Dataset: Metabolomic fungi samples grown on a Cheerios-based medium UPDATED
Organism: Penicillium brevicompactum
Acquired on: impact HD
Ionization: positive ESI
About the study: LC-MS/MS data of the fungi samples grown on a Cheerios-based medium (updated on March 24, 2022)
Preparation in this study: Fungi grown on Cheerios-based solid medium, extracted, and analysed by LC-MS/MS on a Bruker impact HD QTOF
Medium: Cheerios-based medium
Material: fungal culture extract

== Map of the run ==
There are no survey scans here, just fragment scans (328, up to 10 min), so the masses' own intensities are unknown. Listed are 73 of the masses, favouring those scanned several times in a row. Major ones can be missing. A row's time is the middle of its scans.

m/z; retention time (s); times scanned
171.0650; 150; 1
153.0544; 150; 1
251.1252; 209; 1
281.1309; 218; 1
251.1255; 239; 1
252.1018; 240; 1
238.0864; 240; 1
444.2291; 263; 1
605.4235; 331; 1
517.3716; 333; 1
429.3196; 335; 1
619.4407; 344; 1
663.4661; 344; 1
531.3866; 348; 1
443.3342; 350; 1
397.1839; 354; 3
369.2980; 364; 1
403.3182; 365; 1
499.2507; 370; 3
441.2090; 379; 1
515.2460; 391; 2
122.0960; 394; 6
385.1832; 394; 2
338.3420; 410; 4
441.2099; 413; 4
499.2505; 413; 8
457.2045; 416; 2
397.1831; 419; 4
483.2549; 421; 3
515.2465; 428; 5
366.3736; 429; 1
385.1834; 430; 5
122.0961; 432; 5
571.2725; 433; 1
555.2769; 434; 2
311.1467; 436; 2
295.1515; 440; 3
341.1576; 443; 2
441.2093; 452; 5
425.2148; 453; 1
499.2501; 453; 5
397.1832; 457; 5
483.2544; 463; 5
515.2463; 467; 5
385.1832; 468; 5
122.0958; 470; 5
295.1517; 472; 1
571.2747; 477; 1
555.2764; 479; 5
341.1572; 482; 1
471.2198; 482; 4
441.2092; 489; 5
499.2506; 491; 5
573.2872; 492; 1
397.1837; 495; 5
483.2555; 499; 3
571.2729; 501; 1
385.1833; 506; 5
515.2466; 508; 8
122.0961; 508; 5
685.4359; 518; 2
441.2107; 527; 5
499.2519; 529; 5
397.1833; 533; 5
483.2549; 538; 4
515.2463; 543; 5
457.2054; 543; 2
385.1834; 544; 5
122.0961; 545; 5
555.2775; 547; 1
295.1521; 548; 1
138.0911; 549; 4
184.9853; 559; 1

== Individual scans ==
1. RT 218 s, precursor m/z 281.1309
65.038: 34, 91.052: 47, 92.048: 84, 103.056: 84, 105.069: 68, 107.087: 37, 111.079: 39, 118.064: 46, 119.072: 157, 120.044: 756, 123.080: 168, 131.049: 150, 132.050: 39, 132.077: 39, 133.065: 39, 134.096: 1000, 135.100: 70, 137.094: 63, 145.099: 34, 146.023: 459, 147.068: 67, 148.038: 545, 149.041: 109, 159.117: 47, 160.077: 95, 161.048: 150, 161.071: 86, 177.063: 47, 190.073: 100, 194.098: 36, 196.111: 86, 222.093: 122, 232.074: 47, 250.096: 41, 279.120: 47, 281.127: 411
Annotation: Level 3: C17H16N2O2 | [M+H]+ | cyclopeptine or isomer | CN1C(=O)c2ccccc2NC(=O)C1Cc1ccccc1.
Assigned peaks: 196.111 = C14H14N+; 161.071 = C9H9N2O+; 161.048 = C9H7NO2+•; 148.038 = C8H6NO2+; 134.096 = C9H12N+; 131.049 = C9H7O+; 120.044 = C7H6NO+; 119.072 = C8H9N+•; 118.064 = C8H8N+; 105.069 = C8H9+; 92.048 = C6H6N+

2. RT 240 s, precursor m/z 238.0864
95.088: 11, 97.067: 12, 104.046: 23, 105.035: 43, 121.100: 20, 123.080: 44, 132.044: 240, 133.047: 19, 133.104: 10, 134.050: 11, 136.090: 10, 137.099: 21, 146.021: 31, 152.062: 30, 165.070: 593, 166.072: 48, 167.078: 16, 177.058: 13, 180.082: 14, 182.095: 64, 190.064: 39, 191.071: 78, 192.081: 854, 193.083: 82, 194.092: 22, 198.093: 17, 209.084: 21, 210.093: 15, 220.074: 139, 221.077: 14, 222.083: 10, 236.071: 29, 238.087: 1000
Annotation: Level 3: C15H11NO2 | [M+H]+ | Viridicatin or isomer | O=c1[nH]c2ccccc2c(-c2ccccc2)c1O.
Assigned peaks: 238.087 = C15H12NO2+ (precursor); 220.074 = C15H10NO+; 192.081 = C14H10N+; 182.095 = C13H12N+; 165.070 = C13H9+; 132.044 = C8H6NO+

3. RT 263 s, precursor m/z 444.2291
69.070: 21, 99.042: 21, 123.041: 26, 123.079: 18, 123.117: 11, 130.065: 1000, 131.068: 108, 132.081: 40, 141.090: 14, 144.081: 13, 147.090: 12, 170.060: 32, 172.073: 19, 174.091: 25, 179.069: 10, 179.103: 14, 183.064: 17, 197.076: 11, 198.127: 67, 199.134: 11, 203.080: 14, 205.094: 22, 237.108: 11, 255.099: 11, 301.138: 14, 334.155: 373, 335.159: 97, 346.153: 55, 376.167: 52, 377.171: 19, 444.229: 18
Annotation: [M+H]+ of C27H29N3O3; probably Puberulin, C=CC(C)(C)C12CC3C(=O)NC(Cc4ccccc4)C(=O)N3C1N(C(C)=O)c1ccccc12 or a near isomer. Estimated probability 0.76.
Assigned peaks: 444.229 = C27H30N3O3+ (precursor); 346.153 = C21H20N3O2+; 334.155 = C20H20N3O2+; 198.127 = C14H16N+; 132.081 = C9H10N+; 130.065 = C9H8N+

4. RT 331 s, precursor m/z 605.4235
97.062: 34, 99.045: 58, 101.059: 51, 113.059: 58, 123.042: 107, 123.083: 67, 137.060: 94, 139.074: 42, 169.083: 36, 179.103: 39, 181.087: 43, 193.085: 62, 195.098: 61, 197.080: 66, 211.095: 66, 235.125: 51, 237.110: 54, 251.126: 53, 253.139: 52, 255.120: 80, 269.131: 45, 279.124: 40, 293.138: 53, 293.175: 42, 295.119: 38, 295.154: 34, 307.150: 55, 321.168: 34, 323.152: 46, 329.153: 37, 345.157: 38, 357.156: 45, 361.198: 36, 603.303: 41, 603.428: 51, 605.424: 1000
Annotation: Tentatively Polidocanol, CCCCCCCCCCCCOCCOCCOCCOCCOCCOCCOCCOCCOCCO or a related isomer (C30H62O10, [M+Na]+). This ion alone may not settle the call. Estimated probability 0.52.
Assigned peaks: 605.424 = C30H62NaO10+ (precursor); 293.175 = C17H25O4+; 169.083 = C7H14NaO3+; 139.074 = C8H11O2+; 113.059 = C6H9O2+; 101.059 = C5H9O2+; 99.045 = C5H7O2+; 97.062 = C4H10NaO+

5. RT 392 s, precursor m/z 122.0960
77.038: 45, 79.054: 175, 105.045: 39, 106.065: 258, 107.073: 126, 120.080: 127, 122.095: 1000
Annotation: Ion C8H12N+, likely [M+H]+ of C8H11N; structure open. Estimated probability 0.99.
Assigned peaks: 122.095 = C8H12N+ (precursor); 107.073 = C7H9N+•; 106.065 = C7H8N+; 79.054 = C6H7+; 77.038 = C6H5+
Ranked candidates for C8H11N [M+H]+: 2,4,6-Trimethylpyridine, Cc1cc(C)nc(C)c1: 38%; 2,3,6-trimethylpyridine, Cc1ccc(C)c(C)n1: 4%; not listed: 58%

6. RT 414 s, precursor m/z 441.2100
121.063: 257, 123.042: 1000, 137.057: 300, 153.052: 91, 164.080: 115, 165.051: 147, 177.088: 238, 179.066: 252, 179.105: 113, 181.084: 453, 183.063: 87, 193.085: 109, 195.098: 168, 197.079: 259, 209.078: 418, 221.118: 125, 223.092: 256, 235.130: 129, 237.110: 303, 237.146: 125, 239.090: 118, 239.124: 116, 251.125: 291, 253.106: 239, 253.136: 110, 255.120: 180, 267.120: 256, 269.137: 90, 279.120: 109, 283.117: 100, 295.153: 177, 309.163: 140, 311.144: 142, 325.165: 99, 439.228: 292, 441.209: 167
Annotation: Ion C20H34NaO9+, likely [M+Na]+ of C20H34O9; structure open. A better scan would help confirm this. Estimated probability 0.80.
Assigned peaks: 441.209 = C20H34NaO9+ (precursor); 325.165 = C17H25O6+; 311.144 = C14H24NaO6+; 283.117 = C14H19O6+; 279.120 = C13H20NaO5+; 251.125 = C12H20NaO4+; 239.124 = C11H20NaO4+; 221.118 = C13H17O3+; 179.105 = C9H16NaO2+; 153.052 = C6H10NaO3+

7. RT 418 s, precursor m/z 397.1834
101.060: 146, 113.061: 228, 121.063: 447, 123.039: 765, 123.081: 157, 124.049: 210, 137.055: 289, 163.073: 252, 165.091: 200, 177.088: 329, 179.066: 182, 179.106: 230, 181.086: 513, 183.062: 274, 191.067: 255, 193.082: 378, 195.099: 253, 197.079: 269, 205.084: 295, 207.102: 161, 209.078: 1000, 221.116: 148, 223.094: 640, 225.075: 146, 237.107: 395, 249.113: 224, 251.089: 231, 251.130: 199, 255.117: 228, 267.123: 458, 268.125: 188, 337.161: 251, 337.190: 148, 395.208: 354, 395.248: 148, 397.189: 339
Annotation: Ion C18H30NaO8+, likely [M+Na]+ of C18H30O8; structure open. A better scan would help confirm this. Estimated probability 0.84.
Assigned peaks: 337.161 = C16H26NaO6+; 251.089 = C11H16NaO5+; 225.075 = C11H13O5+; 207.102 = C12H15O3+; 191.067 = C9H12NaO3+; 179.106 = C11H15O2+; 165.091 = C10H13O2+; 163.073 = C8H12NaO2+; 123.081 = C8H11O+; 101.060 = C5H9O2+

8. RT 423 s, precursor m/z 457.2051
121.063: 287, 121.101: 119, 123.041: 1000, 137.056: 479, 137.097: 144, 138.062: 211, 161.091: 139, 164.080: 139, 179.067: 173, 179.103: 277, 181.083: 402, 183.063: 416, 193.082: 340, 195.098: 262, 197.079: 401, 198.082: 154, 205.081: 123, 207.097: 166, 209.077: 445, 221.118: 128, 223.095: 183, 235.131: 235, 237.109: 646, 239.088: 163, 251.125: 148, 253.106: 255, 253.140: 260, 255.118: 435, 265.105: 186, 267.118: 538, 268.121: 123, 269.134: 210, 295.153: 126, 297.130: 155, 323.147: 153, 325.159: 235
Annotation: Ion C20H34NaO10+, likely [M+Na]+ of C20H34O10; structure open. Estimated probability 0.82.
Assigned peaks: 325.159 = C15H26NaO6+; 297.130 = C13H22NaO6+; 269.134 = C12H22NaO5+; 265.105 = C12H18NaO5+; 253.140 = C12H22NaO4+; 253.106 = C13H17O5+; 251.125 = C12H20NaO4+; 239.088 = C10H16NaO5+; 221.118 = C13H17O3+; 207.097 = C10H16NaO3+; 179.103 = C9H16NaO2+; 137.097 = C9H13O+; 121.101 = C9H13+

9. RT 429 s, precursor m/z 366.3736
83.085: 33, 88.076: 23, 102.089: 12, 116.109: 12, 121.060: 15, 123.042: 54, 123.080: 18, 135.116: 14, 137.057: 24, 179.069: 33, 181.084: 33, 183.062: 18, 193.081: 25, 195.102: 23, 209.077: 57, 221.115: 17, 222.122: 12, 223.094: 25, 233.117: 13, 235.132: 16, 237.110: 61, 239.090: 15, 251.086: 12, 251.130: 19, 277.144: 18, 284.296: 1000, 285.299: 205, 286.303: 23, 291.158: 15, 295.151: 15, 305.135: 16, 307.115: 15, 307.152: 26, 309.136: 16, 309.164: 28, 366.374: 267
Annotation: [M+H]+ of C24H47NO; probably N-cyclohexyloctadecanamide, CCCCCCCCCCCCCCCCCC(=O)NC1CCCCC1 or a near isomer. Estimated probability 0.72.
Assigned peaks: 366.374 = C24H48NO+ (precursor); 284.296 = C18H38NO+

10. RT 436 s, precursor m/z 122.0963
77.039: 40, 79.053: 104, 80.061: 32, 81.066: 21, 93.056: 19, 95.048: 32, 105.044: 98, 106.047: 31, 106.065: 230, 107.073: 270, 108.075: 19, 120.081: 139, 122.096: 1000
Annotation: Ion C8H12N+, likely [M+H]+ of C8H11N; structure open. Estimated probability 1.00.
Assigned peaks: 122.096 = C8H12N+ (precursor); 107.073 = C7H9N+•; 106.065 = C7H8N+; 79.053 = C6H7+; 77.039 = C6H5+
Ranked candidates for C8H11N [M+H]+: 2,4,6-Trimethylpyridine, Cc1cc(C)nc(C)c1: 38%; 2,3,6-trimethylpyridine, Cc1ccc(C)c(C)n1: 4%; not listed: 58%

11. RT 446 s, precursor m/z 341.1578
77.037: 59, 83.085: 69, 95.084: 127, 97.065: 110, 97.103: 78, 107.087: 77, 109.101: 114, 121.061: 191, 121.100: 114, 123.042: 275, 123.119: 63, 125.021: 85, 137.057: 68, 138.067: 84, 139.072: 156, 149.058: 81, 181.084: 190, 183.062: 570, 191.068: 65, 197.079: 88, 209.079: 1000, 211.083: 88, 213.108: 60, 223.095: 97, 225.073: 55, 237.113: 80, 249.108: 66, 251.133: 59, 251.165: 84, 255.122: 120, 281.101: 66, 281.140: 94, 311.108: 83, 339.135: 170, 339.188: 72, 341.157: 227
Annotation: Ion C15H26NaO7+, likely [M+Na]+ of C15H26O7; structure open. A better scan would help confirm this. Estimated probability 0.71.
Assigned peaks: 341.157 = C15H26NaO7+ (precursor); 311.108 = C13H20NaO7+; 281.140 = C15H21O5+; 281.101 = C12H18NaO6+; 249.108 = C12H18NaO4+; 225.073 = C9H14NaO5+; 213.108 = C9H18NaO4+; 191.068 = C9H12NaO3+; 139.072 = C6H12NaO2+; 125.021 = C4H6NaO3+; 121.100 = C9H13+; 109.101 = C8H13+; 97.065 = C6H9O+; 83.085 = C6H11+; 77.037 = C6H5+

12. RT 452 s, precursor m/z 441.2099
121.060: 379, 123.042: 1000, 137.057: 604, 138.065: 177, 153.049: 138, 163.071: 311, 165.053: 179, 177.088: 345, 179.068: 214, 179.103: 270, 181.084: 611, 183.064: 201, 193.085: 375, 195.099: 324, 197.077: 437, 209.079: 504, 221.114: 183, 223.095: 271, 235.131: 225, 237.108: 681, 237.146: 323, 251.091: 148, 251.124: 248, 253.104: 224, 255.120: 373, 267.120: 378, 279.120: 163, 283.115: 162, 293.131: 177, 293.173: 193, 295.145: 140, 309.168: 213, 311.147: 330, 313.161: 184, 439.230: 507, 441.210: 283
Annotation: Ion C20H34NaO9+, likely [M+Na]+ of C20H34O9; structure open. A better scan would help confirm this. Estimated probability 0.81.
Assigned peaks: 441.210 = C20H34NaO9+ (precursor); 313.161 = C14H26NaO6+; 279.120 = C13H20NaO5+; 253.104 = C11H18NaO5+; 251.124 = C12H20NaO4+; 237.146 = C12H22NaO3+; 221.114 = C11H18NaO3+; 179.103 = C9H16NaO2+

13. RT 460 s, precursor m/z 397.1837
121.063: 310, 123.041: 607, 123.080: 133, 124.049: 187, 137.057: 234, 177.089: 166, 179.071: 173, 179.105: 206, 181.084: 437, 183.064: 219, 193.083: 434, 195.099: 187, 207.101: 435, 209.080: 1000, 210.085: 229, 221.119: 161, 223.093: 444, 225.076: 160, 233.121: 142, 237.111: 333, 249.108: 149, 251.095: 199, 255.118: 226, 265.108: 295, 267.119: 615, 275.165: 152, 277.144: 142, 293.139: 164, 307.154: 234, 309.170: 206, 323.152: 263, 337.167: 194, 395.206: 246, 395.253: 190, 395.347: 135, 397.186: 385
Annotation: Ion C18H30NaO8+, likely [M+Na]+ of C18H30O8; structure open. A better scan would help confirm this. Estimated probability 0.84.
Assigned peaks: 397.186 = C18H30NaO8+ (precursor); 309.170 = C17H25O5+; 307.154 = C17H23O5+; 293.139 = C16H21O5+; 277.144 = C16H21O4+; 275.165 = C17H23O3+; 249.108 = C12H18NaO4+; 225.076 = C11H13O5+; 207.101 = C12H15O3+; 179.105 = C11H15O2+; 123.080 = C8H11O+

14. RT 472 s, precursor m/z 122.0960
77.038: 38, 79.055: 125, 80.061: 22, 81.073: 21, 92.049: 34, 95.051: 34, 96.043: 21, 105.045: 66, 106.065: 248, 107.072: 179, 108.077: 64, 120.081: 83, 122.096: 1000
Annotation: Ion C8H12N+, likely [M+H]+ of C8H11N; structure open. Estimated probability 1.00. Class: Pyridines and derivatives.
Assigned peaks: 122.096 = C8H12N+ (precursor); 107.072 = C7H9N+•; 106.065 = C7H8N+; 92.049 = C6H6N+; 77.038 = C6H5+
Ranked candidates for C8H11N [M+H]+: 2,4,6-Trimethylpyridine, Cc1cc(C)nc(C)c1: 38%; 2,3,6-trimethylpyridine, Cc1ccc(C)c(C)n1: 4%; not listed: 58%

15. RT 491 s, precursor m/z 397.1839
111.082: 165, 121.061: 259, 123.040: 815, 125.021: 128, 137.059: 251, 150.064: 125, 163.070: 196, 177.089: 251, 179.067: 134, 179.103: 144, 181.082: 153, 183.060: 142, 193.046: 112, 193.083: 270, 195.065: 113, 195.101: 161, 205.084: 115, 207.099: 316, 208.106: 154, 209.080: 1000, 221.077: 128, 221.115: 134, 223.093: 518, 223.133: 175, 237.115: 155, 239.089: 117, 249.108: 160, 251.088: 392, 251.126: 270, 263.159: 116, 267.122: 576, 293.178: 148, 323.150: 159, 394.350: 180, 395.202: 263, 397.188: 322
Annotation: Ion C18H30NaO8+, likely [M+Na]+ of C18H30O8; structure open. A better scan would help confirm this. Estimated probability 0.84.
Assigned peaks: 323.150 = C17H23O6+; 251.126 = C12H20NaO4+; 251.088 = C11H16NaO5+; 249.108 = C12H18NaO4+; 223.133 = C13H19O3+; 221.115 = C11H18NaO3+; 221.077 = C10H14NaO4+; 207.099 = C10H16NaO3+; 195.065 = C10H11O4+; 193.046 = C8H10NaO4+; 179.103 = C9H16NaO2+; 125.021 = C4H6NaO3+

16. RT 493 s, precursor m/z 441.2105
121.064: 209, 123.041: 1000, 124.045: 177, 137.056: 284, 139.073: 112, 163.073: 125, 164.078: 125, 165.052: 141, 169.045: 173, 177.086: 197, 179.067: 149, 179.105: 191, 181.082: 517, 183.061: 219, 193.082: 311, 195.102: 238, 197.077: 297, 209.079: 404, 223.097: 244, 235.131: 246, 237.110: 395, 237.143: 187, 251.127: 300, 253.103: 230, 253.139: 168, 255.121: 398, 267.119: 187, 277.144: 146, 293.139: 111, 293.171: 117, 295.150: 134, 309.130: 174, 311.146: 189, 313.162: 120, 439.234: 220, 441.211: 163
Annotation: Ion C20H34NaO9+, likely [M+Na]+ of C20H34O9; structure open. A better scan would help confirm this. Estimated probability 0.79.
Assigned peaks: 441.211 = C20H34NaO9+ (precursor); 311.146 = C14H24NaO6+; 309.130 = C14H22NaO6+; 293.171 = C15H26NaO4+; 253.139 = C12H22NaO4+; 253.103 = C11H18NaO5+; 179.105 = C11H15O2+; 163.073 = C8H12NaO2+; 139.073 = C6H12NaO2+

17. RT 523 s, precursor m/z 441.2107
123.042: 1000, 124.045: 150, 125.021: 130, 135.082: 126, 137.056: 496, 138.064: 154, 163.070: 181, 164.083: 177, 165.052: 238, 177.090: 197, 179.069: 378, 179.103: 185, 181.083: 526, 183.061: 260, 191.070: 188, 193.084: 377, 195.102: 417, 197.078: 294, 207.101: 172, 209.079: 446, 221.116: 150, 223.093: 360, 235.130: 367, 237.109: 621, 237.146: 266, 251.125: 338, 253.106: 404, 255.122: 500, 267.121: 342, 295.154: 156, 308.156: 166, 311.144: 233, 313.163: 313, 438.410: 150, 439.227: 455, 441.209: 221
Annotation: Ion C20H34NaO9+, likely [M+Na]+ of C20H34O9; structure open. A better scan would help confirm this. Estimated probability 0.80.
Assigned peaks: 441.209 = C20H34NaO9+ (precursor); 311.144 = C14H24NaO6+; 251.125 = C12H20NaO4+; 237.146 = C12H22NaO3+; 221.116 = C13H17O3+; 207.101 = C12H15O3+; 191.070 = C11H11O3+; 179.103 = C9H16NaO2+; 164.083 = C10H12O2+•; 125.021 = C4H6NaO3+

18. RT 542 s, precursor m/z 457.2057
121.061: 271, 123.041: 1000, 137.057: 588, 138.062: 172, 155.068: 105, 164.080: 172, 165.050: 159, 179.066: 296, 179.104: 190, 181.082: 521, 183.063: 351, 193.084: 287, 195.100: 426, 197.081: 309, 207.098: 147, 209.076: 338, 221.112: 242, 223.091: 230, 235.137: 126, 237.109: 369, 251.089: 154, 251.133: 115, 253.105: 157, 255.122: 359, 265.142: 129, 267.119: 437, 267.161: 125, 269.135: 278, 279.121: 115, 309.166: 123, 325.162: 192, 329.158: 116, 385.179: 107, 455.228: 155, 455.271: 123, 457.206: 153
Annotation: Ion C20H34NaO10+, likely [M+Na]+ of C20H34O10; structure open. A better scan would help confirm this. Estimated probability 0.79.
Assigned peaks: 457.206 = C20H34NaO10+ (precursor); 325.162 = C15H26NaO6+; 309.166 = C15H26NaO5+; 279.121 = C13H20NaO5+; 269.135 = C12H22NaO5+; 207.098 = C10H16NaO3+; 179.104 = C9H16NaO2+; 155.068 = C6H12NaO3+

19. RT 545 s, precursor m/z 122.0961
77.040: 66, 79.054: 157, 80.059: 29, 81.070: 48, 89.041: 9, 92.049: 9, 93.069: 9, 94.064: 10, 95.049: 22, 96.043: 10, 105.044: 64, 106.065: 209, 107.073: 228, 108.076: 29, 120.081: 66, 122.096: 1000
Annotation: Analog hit: 3,5-Dimethylpyridine | Cc1cncc(C)c1 | [M+H]+ | delta +14.0157 | +CH2. That gives C8H11N ([M+H]+). Suggests one more CH2 (methylated form or homolog).
Assigned peaks: 122.096 = C8H12N+ (precursor); 107.073 = C7H9N+•; 106.065 = C7H8N+; 94.064 = C6H8N+; 93.069 = C7H9+; 92.049 = C6H6N+; 81.070 = C6H9+; 79.054 = C6H7+

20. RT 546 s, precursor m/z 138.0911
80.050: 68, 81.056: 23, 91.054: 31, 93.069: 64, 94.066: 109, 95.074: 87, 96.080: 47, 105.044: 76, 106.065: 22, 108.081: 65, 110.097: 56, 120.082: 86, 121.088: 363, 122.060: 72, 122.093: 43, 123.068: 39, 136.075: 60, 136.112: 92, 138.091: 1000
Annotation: Ion C8H12NO+, likely [M+H]+ of C8H11NO; structure open. Estimated probability 0.91.
Assigned peaks: 138.091 = C8H12NO+ (precursor); 123.068 = C7H9NO+•; 122.060 = C7H8NO+; 121.088 = C8H11N+•; 110.097 = C7H12N+; 108.081 = C7H10N+; 106.065 = C7H8N+; 96.080 = C6H10N+; 94.066 = C6H8N+; 93.069 = C7H9+; 91.054 = C7H7+; 80.050 = C5H6N+

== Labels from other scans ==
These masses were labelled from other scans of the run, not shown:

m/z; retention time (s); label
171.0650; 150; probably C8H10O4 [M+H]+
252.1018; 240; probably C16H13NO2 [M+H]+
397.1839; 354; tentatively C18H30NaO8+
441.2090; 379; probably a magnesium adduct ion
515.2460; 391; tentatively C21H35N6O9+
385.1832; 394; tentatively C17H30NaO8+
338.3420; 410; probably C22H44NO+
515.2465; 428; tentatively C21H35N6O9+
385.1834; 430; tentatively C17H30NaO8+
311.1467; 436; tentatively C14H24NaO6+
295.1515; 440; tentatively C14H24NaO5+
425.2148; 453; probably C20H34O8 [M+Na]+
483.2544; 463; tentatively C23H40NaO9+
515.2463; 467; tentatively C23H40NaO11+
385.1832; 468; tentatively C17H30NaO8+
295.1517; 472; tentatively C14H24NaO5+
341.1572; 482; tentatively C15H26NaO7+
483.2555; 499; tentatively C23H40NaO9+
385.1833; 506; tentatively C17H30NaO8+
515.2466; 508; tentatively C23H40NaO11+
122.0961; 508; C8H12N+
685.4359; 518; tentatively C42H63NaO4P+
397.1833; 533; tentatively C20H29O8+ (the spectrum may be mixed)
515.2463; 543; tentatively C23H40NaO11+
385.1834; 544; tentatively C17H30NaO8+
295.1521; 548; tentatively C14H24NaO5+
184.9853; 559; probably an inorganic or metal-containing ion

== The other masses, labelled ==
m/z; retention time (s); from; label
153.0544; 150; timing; probably [M+H-H2O]+ of the molecule that gives 171.0650 (C8H10O4)
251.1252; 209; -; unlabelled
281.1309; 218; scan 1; tentatively cyclopeptine or an isomer, C17H16N2O2 [M+H]+
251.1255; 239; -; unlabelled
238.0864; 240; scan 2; tentatively Viridicatin or an isomer, C15H11NO2 [M+H]+
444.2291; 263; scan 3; likely Puberulin or an isomer, C27H29N3O3 [M+H]+
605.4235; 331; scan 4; tentatively Polidocanol or an isomer, C30H62O10 [M+Na]+, usually a lab contaminant
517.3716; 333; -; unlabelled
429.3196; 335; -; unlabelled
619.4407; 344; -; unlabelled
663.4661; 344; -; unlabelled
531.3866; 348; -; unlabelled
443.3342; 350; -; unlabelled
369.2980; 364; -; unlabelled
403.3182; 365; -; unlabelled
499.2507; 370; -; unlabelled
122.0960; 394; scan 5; probably C8H11N [M+H]+
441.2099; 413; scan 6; probably C20H34O9 [M+Na]+
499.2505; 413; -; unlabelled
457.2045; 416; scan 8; probably C20H34O10 [M+Na]+
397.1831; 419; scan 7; probably C18H30O8 [M+Na]+
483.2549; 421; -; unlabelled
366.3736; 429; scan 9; likely N-cyclohexyloctadecanamide or an isomer, C24H47NO [M+H]+, usually a lab contaminant
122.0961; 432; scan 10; probably C8H11N [M+H]+
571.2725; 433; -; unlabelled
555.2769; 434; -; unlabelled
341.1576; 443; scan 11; probably C15H26O7 [M+Na]+
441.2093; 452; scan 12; probably C20H34O9 [M+Na]+
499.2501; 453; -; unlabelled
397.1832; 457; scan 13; probably C18H30O8 [M+Na]+
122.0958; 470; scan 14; probably C8H11N [M+H]+
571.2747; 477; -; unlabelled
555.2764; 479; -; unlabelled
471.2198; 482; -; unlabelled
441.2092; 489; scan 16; probably C20H34O9 [M+Na]+
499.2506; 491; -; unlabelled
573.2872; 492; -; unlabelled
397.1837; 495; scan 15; probably C18H30O8 [M+Na]+
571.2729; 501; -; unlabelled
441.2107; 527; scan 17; probably C20H34O9 [M+Na]+
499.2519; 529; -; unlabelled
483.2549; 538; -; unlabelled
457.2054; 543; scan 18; probably C20H34O10 [M+Na]+
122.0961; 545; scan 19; probably C8H11N [M+H]+
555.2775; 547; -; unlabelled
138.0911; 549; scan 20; probably C8H11NO [M+H]+

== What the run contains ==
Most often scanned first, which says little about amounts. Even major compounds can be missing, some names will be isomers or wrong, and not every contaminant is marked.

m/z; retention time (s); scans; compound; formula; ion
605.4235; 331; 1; tentatively Polidocanol or an isomer, usually a lab contaminant; C30H62O10; [M+Na]+
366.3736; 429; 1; likely N-cyclohexyloctadecanamide or an isomer, usually a lab contaminant; C24H47NO; [M+H]+
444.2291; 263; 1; likely Puberulin or an isomer; C27H29N3O3; [M+H]+
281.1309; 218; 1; tentatively cyclopeptine or an isomer; C17H16N2O2; [M+H]+
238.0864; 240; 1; tentatively Viridicatin or an isomer; C15H11NO2; [M+H]+